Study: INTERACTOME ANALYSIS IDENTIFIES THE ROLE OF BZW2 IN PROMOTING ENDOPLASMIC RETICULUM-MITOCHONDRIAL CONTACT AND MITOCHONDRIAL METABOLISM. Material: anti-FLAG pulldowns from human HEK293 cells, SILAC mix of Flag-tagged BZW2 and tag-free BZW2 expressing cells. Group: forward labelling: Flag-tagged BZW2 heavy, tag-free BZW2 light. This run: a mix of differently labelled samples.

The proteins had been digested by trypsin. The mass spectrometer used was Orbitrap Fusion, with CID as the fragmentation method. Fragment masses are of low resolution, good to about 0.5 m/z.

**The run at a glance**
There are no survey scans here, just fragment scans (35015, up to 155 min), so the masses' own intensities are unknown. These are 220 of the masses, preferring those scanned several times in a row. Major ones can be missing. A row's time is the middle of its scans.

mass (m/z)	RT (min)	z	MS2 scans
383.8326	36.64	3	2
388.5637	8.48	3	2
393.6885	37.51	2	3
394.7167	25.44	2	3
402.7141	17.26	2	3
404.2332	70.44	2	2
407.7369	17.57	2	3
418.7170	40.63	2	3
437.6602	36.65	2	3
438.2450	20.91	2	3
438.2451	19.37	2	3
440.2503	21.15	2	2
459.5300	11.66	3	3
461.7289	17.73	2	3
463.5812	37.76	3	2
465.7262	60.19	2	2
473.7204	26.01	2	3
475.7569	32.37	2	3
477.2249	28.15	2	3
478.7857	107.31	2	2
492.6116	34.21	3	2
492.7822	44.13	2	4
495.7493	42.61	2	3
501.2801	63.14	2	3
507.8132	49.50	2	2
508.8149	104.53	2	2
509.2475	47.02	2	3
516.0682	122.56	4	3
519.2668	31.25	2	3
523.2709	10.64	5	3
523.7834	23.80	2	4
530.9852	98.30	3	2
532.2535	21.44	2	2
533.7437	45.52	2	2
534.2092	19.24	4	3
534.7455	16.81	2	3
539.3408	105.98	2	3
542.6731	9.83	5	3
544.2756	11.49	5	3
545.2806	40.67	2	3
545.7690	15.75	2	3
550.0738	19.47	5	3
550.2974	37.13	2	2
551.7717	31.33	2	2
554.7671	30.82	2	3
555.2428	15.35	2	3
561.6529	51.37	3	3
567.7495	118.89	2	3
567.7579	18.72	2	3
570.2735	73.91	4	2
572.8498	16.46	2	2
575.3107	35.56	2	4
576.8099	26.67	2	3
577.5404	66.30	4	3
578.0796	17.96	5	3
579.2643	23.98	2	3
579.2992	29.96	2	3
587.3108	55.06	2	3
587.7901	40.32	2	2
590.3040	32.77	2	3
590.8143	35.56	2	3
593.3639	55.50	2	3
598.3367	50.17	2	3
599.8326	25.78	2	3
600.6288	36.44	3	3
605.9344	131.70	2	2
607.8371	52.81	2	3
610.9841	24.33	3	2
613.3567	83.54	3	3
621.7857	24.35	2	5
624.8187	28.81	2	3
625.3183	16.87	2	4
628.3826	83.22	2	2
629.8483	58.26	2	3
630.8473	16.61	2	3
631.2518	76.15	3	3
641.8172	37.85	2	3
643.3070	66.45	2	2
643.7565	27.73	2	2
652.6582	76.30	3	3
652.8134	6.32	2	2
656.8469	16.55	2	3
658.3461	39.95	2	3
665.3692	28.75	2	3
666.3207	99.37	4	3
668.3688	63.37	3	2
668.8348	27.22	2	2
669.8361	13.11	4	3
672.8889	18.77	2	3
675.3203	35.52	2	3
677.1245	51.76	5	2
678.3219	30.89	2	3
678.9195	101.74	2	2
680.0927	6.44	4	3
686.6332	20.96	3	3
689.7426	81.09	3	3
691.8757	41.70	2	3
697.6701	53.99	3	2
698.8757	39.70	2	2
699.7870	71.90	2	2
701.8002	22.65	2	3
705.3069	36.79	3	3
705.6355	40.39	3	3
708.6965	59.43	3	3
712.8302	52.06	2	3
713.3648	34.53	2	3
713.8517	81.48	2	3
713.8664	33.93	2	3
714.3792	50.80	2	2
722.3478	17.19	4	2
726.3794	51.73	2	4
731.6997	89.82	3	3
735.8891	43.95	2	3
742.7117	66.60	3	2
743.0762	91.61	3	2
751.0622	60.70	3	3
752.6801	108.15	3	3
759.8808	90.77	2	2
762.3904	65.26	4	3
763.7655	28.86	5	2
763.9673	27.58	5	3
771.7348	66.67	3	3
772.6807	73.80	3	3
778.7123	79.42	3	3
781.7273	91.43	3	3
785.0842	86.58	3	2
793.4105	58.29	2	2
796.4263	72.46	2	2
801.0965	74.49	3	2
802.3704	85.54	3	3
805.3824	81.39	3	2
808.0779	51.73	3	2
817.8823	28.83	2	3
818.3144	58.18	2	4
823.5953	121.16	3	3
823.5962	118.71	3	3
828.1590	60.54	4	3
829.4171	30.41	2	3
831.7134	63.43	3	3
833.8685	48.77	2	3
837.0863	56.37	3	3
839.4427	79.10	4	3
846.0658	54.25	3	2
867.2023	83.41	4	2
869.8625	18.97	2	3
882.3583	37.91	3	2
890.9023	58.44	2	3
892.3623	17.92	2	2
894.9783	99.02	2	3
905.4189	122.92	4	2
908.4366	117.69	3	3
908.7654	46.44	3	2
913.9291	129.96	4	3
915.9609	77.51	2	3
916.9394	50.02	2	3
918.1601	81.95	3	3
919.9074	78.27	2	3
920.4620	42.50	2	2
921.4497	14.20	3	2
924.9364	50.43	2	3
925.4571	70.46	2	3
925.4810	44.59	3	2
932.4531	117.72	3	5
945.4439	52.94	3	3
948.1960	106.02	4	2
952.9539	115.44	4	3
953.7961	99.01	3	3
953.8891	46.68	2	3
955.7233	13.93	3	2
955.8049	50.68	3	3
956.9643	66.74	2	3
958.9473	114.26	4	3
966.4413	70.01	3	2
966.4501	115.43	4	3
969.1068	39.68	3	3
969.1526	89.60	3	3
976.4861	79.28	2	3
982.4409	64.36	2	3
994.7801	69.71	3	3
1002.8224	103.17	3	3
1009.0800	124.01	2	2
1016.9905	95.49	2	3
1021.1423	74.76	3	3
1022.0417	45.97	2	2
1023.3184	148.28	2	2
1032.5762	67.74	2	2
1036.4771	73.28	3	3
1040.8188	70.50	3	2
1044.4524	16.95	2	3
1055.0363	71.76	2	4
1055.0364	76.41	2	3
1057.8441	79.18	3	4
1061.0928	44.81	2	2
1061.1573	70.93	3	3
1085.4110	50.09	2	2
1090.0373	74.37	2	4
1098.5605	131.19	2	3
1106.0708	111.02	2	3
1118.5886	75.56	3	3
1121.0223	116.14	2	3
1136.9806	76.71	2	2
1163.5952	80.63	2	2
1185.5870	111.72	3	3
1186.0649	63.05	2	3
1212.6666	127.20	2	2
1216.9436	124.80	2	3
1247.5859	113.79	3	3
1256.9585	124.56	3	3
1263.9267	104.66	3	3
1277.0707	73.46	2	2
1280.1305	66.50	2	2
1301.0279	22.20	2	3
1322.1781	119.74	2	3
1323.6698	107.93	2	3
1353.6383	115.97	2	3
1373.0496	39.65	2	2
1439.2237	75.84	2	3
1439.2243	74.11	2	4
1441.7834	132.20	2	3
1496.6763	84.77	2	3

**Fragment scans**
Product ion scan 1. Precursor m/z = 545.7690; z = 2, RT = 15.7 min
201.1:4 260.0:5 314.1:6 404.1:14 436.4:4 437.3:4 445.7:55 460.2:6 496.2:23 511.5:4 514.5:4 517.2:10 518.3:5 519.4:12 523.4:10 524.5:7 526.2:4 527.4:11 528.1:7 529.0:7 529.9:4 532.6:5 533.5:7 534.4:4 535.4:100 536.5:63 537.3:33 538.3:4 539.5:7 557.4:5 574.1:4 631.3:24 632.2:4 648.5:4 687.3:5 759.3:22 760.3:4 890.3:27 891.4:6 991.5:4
Peak labels: 404.1 y3, 517.2 y4, 631.3 y5, 759.3 y6, 890.3 y7, 445.7 y7^2, 991.5 y8, 496.2 y8^2, 201.1 b2, 460.2 b4, 574.1 b5, 687.3 b6, 314.1 b3-H2O, 632.2 y5 13C, 760.3 y6 13C, 891.4 y7 13C
Likeliest peptide: VTMQNLNDR
How sure: almost certain, 99%
Protein: Keratin, type I cytoskeletal 10 (KRT10, P13645) (or a close relative), a common contaminant

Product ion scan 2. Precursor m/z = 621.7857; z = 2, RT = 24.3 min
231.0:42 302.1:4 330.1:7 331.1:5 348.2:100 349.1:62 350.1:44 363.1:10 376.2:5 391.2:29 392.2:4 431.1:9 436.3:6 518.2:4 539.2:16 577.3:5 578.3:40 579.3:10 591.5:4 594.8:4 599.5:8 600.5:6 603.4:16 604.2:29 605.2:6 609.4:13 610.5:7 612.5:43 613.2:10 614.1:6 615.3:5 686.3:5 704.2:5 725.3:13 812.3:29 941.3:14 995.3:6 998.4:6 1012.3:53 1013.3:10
Peak labels: 376.2 y3, 539.2 y4, 725.3 y5, 363.1 y5^2, 812.3 y6, 941.3 y7, 1012.3 y8, 231.0 b2, 302.1 b3, 431.1 b4, 518.2 b5, 704.2 b6, 995.3 b8, 686.3 b6-H2O, 612.5 parent-H2O^2, 1013.3 y8 13C
Likeliest peptide: TEAESWYQTK
How sure: almost certain, 99%
Protein: Keratin, type II cytoskeletal 5 (KRT5, P13647) (or a close relative), a common contaminant

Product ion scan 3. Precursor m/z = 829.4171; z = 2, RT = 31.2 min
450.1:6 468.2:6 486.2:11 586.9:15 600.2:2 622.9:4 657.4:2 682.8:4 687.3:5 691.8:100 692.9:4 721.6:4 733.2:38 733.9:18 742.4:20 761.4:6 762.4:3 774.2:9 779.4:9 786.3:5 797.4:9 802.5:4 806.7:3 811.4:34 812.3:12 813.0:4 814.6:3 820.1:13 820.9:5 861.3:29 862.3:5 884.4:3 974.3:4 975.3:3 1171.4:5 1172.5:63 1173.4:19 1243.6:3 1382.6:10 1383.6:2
Peak labels: 600.2 y5, 687.3 y6, 774.2 y7, 861.3 y8, 974.3 y9, 1172.5 y11, 586.9 y11^2, 1382.6 y13, 691.8 y13^2, 742.4 y14^2, 486.2 b5, 797.4 b8, 884.4 b9, 468.2 b5-H2O, 779.4 b8-H2O, 820.1 parent-H2O^2, 862.3 y8 13C, 975.3 y9 13C, 1173.4 y11 13C, 1383.6 y13 13C
Likeliest peptide: SSTPLPTISSSAENTR(+10)
How sure: almost certain, 99%
Protein: Lamina-associated polypeptide 2, isoforms beta/gamma (TMPO, P42167)

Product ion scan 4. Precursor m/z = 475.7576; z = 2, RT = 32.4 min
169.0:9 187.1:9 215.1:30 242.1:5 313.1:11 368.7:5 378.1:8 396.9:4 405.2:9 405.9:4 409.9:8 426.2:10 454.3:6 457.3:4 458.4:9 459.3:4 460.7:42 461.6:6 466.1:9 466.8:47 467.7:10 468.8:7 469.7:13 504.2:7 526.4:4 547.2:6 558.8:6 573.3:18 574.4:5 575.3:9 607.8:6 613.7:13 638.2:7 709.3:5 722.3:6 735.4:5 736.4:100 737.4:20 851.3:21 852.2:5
Peak labels: 242.1 y2, 313.1 y3, 426.2 y4, 573.3 y5, 736.4 y6, 368.7 y6^2, 851.3 y7, 215.1 b2, 378.1 b3, 638.2 b5, 709.3 b6, 187.1 a2, 466.8 parent-H2O^2, 574.4 y5 13C, 737.4 y6 13C, 852.2 y7 13C
Likeliest peptide: VDYFIASK(+8)
How sure: almost certain, 99%
Protein: Translocation protein SEC62 (SEC62, Q99442)

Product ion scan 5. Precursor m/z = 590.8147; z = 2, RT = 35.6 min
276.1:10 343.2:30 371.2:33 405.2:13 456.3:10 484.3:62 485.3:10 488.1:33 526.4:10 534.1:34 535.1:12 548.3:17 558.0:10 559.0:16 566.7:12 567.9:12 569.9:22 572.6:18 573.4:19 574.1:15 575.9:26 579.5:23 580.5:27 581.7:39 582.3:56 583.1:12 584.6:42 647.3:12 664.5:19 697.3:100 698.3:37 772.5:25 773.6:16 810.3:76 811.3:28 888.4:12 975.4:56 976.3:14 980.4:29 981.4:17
Peak labels: 276.1 y2, 405.2 y3, 534.1 y4, 697.3 y5, 810.3 y6, 980.4 y8, 371.2 b4, 484.3 b5, 647.3 b6, 343.2 a4, 456.3 a5, 581.7 parent-H2O^2, 485.3 b5 13C, 535.1 y4 13C, 698.3 y5 13C, 811.3 y6 13C, 981.4 y8 13C
Likeliest peptide: ISGLIYEETR
How sure: almost certain, 99%
Protein: Histone H4 (H4C1, P62805)

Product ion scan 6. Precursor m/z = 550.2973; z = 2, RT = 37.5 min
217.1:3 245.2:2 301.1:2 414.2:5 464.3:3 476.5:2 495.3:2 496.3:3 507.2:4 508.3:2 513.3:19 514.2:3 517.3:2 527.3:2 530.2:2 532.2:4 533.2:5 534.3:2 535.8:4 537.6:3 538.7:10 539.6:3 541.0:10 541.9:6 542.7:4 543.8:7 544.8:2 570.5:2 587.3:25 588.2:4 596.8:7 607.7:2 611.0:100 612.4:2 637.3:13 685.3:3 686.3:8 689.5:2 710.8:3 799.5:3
Peak labels: 587.3 y5, 686.3 y6, 799.5 y7, 464.3 y8^2, 301.1 b3, 414.2 b4, 513.3 b5, 495.3 b5-H2O, 496.3 b5-NH3, 541.0 parent-H2O^2, 514.2 b5 13C, 588.2 y5 13C
Likeliest peptide: GDQLVPFSTK(+8)
How sure: highly likely, 85%
Protein: Transmembrane protein 43 (TMEM43, Q9BTV4)

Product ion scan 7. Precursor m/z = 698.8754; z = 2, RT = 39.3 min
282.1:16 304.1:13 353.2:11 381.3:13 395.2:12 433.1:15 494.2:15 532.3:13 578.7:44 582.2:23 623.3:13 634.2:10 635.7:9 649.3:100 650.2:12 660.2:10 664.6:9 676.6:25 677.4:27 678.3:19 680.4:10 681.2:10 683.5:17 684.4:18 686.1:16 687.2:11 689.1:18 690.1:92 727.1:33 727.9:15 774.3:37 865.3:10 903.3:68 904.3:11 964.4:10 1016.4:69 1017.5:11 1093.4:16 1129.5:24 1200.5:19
Peak labels: 304.1 y2, 433.1 y3, 532.3 y4, 660.2 y5, 774.3 y6, 903.3 y7, 1016.4 y8, 1129.5 y9, 1200.5 y10, 649.3 y11^2, 381.3 b4, 494.2 b5, 623.3 b6, 865.3 b8, 964.4 b9, 1093.4 b10, 353.2 a4, 690.1 parent-H2O^2, 904.3 y7 13C, 1017.5 y8 13C
Likeliest peptide: VPALLENQVEER
How sure: almost certain, 99%
Protein: Serine/threonine-protein kinase RIO1 (RIOK1, Q9BRS2)

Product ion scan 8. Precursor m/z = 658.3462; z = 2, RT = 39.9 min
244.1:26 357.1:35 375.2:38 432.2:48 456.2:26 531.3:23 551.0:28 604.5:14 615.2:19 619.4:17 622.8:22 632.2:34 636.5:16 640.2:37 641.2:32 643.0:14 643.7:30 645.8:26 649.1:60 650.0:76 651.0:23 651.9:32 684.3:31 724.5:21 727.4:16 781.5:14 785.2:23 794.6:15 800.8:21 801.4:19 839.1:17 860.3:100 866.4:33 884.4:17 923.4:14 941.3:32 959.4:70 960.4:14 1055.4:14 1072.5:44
Peak labels: 375.2 y3, 432.2 y4, 531.3 y5, 632.2 y6, 860.3 y8, 959.4 y9, 1072.5 y10, 357.1 b3, 456.2 b4, 684.3 b6, 785.2 b7, 884.4 b8, 941.3 b9, 1055.4 b10, 615.2 y6-NH3, 727.4 y7-H2O, 866.4 b8-H2O, 923.4 b9-H2O, 244.1 b2 or y2-NH3, 649.1 parent-H2O^2, 960.4 y9 13C
Likeliest peptide: DQIVDLTVGNNK
How sure: almost certain, 99%
Protein: Keratin, type I cytoskeletal 9 (KRT9, P35527) (or a close relative), a common contaminant

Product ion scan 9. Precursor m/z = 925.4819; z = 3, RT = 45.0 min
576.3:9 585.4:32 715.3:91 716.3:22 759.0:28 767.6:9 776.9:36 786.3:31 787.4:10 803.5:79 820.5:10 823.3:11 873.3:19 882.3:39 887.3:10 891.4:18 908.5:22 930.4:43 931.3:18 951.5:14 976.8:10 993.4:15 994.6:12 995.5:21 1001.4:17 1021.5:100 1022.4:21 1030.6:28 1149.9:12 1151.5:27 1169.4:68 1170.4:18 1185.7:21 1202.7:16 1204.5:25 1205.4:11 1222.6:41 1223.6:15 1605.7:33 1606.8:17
Peak labels: 715.3 y7, 786.3 y8, 873.3 y9, 930.4 y10, 1001.4 y11, 1169.4 y13, 585.4 y13^2, 776.9 y18^2, 891.4 y21^2, 976.8 y23^2, 1202.7 y29^2, 823.3 b10, 993.4 b12, 1222.6 b15, 1605.7 b20, 803.5 b20^2, 887.3 b22^2, 951.5 b24^2, 995.5 b25^2, 1030.6 b26^2, 1149.9 b29^2, 1185.7 b30^2, 882.3 y21-H2O^2, 1204.5 b15-H2O, 759.0 b19-H2O^2, 1021.5 b26-H2O^2, 576.3 b14^2 or y13-H2O^2, 1151.5 b14 or y13-H2O, 716.3 y7 13C, 787.4 y8 13C, 931.3 y10 13C, 994.6 b12 13C, 1170.4 y13 13C, 1205.4 b15-H2O 13C, 1223.6 b15 13C, 1606.8 b20 13C
Likeliest peptide: LASVPAGGAVAVSAAPGSAAPAAGSAPAAAEEK
How sure: highly likely, 90%
Protein: Large ribosomal subunit protein P2 (RPLP2, P05387)

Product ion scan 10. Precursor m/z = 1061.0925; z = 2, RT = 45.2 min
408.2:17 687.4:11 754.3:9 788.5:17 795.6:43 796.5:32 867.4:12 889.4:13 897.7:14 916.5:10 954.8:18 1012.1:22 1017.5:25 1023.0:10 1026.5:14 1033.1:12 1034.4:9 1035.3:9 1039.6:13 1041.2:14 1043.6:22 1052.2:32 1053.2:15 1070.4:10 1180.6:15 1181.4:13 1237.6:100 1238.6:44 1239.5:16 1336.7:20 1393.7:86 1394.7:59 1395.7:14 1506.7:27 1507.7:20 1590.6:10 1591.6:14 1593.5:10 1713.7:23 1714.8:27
Peak labels: 408.2 y4, 687.4 y6, 788.5 y7, 916.5 y8, 1017.5 y9, 1180.6 y10, 1237.6 y11, 1336.7 y12, 1393.7 y13, 1506.7 y14, 754.3 y14^2, 897.7 y17^2, 1713.7 b16, 867.4 b9-NH3, 1052.2 parent-H2O^2, 1181.4 y10 13C, 1238.6 y11 13C, 1394.7 y13 13C, 1507.7 y14 13C, 1714.8 b16 13C
Likeliest peptide: VNNSSLIGVGYTQTLR(+10)PGVK(+8)
How sure: almost certain, 99%
Protein: Non-selective voltage-gated ion channel VDAC2 (VDAC2, P45880)

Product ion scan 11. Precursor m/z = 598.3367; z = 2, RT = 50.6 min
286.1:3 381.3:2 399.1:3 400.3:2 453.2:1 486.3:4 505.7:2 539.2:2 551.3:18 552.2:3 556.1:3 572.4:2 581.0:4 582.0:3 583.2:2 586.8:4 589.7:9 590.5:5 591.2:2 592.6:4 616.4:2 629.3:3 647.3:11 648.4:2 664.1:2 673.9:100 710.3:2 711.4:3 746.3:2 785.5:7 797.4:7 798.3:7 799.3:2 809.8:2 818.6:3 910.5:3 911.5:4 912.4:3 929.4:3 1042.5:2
Peak labels: 910.5 y8, 286.1 b3, 399.1 b4, 486.3 b5, 798.3 b8-NH3, 799.3 b8-NH3 13C
Likeliest peptide: ADVLSEEAILK(+8)
How sure: highly likely, 90%
Protein: eIF5-mimic protein 1 (BZW2, Q9Y6E2)

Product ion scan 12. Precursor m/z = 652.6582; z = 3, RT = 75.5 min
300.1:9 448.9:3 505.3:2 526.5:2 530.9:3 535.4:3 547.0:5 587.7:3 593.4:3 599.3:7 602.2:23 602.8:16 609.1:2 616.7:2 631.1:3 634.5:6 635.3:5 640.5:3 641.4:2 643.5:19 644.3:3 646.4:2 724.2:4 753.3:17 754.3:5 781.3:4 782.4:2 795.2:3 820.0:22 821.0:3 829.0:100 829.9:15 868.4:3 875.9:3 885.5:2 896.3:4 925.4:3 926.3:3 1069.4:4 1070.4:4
Peak labels: 609.1 y5, 724.2 y6, 795.2 y7, 896.3 y8, 505.3 y9^2, 602.2 y11^2, 829.0 y15^2, 885.5 y16^2, 300.1 b3, 753.3 b7, 530.9 b10^2, 820.0 y15-H2O^2, 754.3 b7 13C
Likeliest peptide: DAIPENLPPLTADFAEDK
How sure: almost certain, 99%
Protein: Albumin (ALB, P02769, Bos taurus), a common contaminant

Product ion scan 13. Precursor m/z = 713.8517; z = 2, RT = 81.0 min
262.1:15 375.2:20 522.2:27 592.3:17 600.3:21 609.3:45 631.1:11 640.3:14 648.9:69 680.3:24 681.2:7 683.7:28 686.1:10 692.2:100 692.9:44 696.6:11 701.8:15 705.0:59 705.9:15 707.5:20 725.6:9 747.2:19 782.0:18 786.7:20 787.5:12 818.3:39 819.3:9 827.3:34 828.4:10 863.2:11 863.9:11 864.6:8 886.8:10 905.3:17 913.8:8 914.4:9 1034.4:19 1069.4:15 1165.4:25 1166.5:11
Peak labels: 262.1 y2, 375.2 y3, 522.2 y4, 609.3 y5, 680.3 y6, 827.3 y7, 1069.4 y9, 648.9 y11^2, 600.3 b5, 747.2 b6, 818.3 b7, 905.3 b8, 1165.4 b10, 1034.4 b9-H2O, 592.3 y10^2 or y5-NH3, 705.0 parent-H2O^2, 681.2 y6 13C, 819.3 b7 13C, 828.4 y7 13C
Likeliest peptide: (carb)-SLNNQFASFIDK
How sure: highly likely, 90%
Protein: Keratin, type II cytoskeletal 1 (KRT1, P04264) (or a close relative), a common contaminant

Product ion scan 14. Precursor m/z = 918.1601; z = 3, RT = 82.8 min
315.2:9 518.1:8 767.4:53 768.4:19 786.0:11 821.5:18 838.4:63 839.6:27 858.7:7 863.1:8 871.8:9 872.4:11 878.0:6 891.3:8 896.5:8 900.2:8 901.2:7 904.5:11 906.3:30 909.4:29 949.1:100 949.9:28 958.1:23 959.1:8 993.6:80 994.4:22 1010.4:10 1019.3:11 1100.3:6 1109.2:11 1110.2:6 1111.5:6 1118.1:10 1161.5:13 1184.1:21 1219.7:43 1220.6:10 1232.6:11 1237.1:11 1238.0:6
Peak labels: 315.2 y3, 767.4 y9, 838.4 y10, 909.4 y11, 1010.4 y12, 1111.5 y13, 1118.1 y26^2, 518.1 b5, 1019.3 b10, 1161.5 b12, 1232.6 b13, 786.0 b17^2, 821.5 b18^2, 872.4 b19^2, 958.1 b21^2, 993.6 b22^2, 1184.1 b27^2, 1219.7 b28^2, 1109.2 y26-H2O^2, 863.1 b19-H2O^2, 949.1 b21-H2O^2, 768.4 y9 13C, 839.6 y10 13C
Likeliest peptide: AFLADPSAFVAAAPVAAATTAAPAAAAAPAK
How sure: highly likely, 90%
Protein: Large ribosomal subunit protein uL10 (RPLP0, P05388)

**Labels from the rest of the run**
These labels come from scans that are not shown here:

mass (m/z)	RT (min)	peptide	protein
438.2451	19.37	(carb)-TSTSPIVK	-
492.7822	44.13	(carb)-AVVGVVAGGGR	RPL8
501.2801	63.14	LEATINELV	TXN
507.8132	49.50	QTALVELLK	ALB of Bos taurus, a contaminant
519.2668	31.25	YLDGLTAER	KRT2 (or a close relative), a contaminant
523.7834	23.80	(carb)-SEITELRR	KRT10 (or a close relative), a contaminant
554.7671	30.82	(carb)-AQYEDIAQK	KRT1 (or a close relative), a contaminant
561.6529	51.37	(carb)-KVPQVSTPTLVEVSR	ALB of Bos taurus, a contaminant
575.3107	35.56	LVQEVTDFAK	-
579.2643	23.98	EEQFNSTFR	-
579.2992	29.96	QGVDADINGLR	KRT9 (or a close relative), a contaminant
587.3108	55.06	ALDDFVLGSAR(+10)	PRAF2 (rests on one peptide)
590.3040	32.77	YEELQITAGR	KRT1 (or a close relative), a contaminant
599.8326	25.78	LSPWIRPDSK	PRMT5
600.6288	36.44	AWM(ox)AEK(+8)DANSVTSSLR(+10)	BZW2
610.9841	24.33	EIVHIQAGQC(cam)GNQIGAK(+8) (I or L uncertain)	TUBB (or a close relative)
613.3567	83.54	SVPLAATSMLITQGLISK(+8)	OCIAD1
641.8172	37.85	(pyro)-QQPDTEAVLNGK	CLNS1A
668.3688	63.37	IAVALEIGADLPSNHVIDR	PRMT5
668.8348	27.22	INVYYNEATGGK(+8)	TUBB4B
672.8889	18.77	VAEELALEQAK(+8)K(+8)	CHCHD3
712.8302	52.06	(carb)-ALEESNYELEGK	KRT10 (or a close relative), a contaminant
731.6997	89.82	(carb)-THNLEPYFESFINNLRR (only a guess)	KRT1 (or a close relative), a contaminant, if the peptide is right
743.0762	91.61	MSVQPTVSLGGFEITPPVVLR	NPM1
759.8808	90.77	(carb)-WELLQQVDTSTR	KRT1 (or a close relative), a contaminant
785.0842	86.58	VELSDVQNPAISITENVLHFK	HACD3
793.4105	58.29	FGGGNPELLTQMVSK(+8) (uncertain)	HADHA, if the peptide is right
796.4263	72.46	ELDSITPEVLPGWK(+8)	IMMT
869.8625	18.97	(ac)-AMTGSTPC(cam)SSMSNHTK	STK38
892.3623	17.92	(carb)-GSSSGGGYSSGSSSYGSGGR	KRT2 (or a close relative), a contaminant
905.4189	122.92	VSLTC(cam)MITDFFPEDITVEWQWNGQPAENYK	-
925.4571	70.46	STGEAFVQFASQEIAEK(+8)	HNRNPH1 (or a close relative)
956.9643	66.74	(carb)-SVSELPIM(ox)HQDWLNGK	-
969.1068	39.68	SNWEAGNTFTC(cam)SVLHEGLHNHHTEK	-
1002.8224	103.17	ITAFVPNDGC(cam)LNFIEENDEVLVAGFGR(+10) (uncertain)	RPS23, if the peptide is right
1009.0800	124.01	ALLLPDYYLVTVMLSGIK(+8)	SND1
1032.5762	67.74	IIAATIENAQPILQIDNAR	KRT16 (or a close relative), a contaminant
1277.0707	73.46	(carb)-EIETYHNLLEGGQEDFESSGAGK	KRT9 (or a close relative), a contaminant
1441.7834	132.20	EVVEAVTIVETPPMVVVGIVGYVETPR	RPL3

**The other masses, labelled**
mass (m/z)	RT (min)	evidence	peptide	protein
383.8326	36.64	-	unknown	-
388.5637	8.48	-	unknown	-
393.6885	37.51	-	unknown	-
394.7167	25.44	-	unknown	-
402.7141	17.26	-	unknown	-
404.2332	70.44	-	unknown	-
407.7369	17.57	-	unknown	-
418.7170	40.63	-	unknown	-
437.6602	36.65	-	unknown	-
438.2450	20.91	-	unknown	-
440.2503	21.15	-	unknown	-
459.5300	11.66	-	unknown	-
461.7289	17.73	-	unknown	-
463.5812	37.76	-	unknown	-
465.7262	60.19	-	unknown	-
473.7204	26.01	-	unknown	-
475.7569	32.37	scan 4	VDYFIASK(+8)	SEC62
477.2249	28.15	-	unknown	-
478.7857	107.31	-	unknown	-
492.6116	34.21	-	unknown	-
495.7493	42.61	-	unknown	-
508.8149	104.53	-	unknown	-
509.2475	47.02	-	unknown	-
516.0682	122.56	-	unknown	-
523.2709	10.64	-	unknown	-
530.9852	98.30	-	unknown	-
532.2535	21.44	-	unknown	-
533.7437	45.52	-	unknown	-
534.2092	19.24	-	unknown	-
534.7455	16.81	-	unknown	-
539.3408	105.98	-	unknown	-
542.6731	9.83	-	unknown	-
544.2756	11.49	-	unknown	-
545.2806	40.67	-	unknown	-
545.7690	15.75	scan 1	VTMQNLNDR	KRT10 (or a close relative), a contaminant
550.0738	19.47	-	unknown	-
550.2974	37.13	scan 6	GDQLVPFSTK(+8)	TMEM43
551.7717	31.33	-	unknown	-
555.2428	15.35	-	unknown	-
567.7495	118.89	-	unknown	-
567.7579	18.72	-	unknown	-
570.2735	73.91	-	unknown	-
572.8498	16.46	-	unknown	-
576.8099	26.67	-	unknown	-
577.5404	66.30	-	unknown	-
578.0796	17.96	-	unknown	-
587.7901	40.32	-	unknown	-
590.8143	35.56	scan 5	ISGLIYEETR	H4C1
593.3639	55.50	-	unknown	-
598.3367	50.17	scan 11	ADVLSEEAILK(+8)	BZW2
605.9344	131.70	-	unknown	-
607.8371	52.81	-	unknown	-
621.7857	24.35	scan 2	TEAESWYQTK	KRT5 (or a close relative), a contaminant
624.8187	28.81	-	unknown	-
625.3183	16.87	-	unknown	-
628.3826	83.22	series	probably an ethoxylated polymer, in a series 44.026 Da apart in neutral mass	-
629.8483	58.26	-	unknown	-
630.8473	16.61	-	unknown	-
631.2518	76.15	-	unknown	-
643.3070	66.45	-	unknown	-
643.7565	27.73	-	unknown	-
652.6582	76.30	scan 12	DAIPENLPPLTADFAEDK	ALB of Bos taurus, a contaminant
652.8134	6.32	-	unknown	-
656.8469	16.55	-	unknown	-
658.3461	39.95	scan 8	DQIVDLTVGNNK	KRT9 (or a close relative), a contaminant
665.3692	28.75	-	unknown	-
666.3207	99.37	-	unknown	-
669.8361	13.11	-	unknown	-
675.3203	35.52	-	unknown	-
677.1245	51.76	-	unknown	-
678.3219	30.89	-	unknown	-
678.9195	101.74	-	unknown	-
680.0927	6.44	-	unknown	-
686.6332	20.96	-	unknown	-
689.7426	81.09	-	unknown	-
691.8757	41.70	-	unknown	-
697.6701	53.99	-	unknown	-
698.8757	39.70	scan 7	VPALLENQVEER	RIOK1
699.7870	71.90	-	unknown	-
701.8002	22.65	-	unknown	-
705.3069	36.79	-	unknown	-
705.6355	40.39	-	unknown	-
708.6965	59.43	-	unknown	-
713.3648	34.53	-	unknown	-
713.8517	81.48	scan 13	(carb)-SLNNQFASFIDK	KRT1 (or a close relative), a contaminant
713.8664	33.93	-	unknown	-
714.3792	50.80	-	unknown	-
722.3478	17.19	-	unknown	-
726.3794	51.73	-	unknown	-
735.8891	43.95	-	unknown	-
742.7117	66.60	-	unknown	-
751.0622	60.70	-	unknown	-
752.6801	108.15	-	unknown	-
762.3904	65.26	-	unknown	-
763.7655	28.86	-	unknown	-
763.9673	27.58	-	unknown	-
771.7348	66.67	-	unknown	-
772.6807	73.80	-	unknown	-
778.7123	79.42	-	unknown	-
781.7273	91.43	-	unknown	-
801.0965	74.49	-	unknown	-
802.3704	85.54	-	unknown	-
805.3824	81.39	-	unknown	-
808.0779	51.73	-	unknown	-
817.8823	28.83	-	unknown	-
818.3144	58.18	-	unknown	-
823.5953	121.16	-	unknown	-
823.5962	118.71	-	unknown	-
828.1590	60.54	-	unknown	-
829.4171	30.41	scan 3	SSTPLPTISSSAENTR(+10)	TMPO
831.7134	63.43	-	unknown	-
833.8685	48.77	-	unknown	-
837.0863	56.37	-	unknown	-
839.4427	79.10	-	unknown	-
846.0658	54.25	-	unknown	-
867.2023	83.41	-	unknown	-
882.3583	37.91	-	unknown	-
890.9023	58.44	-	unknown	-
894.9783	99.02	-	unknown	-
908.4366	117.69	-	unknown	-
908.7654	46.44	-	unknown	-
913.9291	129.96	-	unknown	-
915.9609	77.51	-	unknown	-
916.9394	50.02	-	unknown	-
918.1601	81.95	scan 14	AFLADPSAFVAAAPVAAATTAAPAAAAAPAK	RPLP0
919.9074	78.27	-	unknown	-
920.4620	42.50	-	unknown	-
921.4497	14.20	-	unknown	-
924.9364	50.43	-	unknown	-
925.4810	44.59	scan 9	LASVPAGGAVAVSAAPGSAAPAAGSAPAAAEEK	RPLP2
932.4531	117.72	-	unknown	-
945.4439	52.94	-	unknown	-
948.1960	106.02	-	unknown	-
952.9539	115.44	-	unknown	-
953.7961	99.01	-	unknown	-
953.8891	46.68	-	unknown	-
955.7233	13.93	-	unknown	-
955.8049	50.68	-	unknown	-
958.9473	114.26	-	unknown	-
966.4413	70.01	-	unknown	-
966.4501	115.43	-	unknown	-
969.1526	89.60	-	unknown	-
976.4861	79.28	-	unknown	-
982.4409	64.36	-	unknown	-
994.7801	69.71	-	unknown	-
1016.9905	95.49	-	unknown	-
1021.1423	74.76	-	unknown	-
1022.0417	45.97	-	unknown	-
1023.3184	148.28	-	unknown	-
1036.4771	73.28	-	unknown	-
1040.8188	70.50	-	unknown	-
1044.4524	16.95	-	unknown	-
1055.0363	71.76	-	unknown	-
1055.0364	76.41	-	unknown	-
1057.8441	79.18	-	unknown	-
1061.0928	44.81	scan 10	VNNSSLIGVGYTQTLR(+10)PGVK(+8)	VDAC2
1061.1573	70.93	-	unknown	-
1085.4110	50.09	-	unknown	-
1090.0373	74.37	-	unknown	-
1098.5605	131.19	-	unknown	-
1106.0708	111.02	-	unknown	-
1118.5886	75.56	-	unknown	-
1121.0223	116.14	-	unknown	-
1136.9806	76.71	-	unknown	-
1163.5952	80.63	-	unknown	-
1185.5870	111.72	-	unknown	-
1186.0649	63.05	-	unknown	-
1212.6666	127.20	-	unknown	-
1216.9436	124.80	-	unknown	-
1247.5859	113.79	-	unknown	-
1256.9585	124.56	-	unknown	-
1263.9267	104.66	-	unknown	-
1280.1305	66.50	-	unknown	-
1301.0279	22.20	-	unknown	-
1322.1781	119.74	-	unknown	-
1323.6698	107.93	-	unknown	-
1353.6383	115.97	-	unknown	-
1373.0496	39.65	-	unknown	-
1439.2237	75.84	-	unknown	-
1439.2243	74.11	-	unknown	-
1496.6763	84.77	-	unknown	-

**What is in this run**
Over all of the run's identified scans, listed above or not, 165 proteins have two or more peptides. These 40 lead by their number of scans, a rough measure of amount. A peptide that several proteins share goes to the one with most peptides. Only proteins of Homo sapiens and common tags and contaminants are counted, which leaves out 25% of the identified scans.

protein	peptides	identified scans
eIF5-mimic protein 1 (BZW2, Q9Y6E2)	51	812
Trypsin (P00761, Sus scrofa), a common contaminant	14	484
Protein LYRIC (MTDH, Q86UE4)	11	186
Albumin (ALB, P02769, Bos taurus), a common contaminant	29	166
Keratin, type II cytoskeletal 1 (KRT1, P04264), a common contaminant	32	162
Keratin, type I cytoskeletal 9 (KRT9, P35527), a common contaminant	32	146
Methylosome protein WDR77 (WDR77, Q9BQA1)	12	131
Keratin, type I cytoskeletal 10 (KRT10, P13645), a common contaminant	27	127
Keratin, type II cytoskeletal 2 epidermal (KRT2, P35908), a common contaminant	26	79
Protein arginine N-methyltransferase 5 (PRMT5, O14744)	23	79
Kinesin-like protein KIF11 (KIF11, P52732)	33	64
Heat shock 70 kDa protein 1A (HSPA1A, P0DMV8)	19	48
Staphylococcal nuclease domain-containing protein 1 (SND1, Q7KZF4)	11	44
Transmembrane protein 43 (TMEM43, Q9BTV4)	16	43
Tubulin beta chain (TUBB, P07437)	13	36
RNA-binding protein 10 (RBM10, P98175)	23	34
Heterogeneous nuclear ribonucleoprotein K (HNRNPK, P61978)	10	33
Keratin, type II cytoskeletal 5 (KRT5, P13647), a common contaminant	15	31
Tubulin alpha-1B chain (TUBA1B, P68363) (or a close relative)	15	31
Non-selective voltage-gated ion channel VDAC2 (VDAC2, P45880)	11	31
Large ribosomal subunit protein uL3 (RPL3, P39023)	4	31
Keratin, type I cytoskeletal 14 (KRT14, P02533), a common contaminant	14	29
Cytoskeleton-associated protein 4 (CKAP4, Q07065)	17	28
MICOS complex subunit MIC60 (IMMT, Q16891)	18	27
Lamina-associated polypeptide 2, isoforms beta/gamma (TMPO, P42167)	12	27
Heat shock cognate 71 kDa protein (HSPA8, P11142)	17	26
Very-long-chain (3R)-3-hydroxyacyl-CoA dehydratase 3 (HACD3, Q9P035)	10	26
Methylosome subunit pICln (CLNS1A, P54105)	8	26
Heterogeneous nuclear ribonucleoprotein H (HNRNPH1, P31943)	10	24
Large ribosomal subunit protein P2 (RPLP2, P05387)	6	20
Keratin, type I cytoskeletal 16 (KRT16, P08779), a common contaminant	8	19
Actin, cytoplasmic 2 (ACTG1, P63261)	10	17
ADP/ATP translocase 2 (SLC25A5, P05141)	9	17
Nucleophosmin (NPM1, P06748)	7	17
BTB/POZ domain-containing protein KCTD5 (KCTD5, Q9NXV2)	5	17
Coordinator of PRMT5 and differentiation stimulator (COPRS, Q9NQ92)	4	17
Serine/threonine-protein kinase 38 (STK38, Q15208)	9	16
Thioredoxin domain-containing protein 12 (TXNDC12, O95881)	5	16
Large ribosomal subunit protein P1 (RPLP1, P05386)	3	16
Eukaryotic translation initiation factor 4B (EIF4B, P23588)	9	15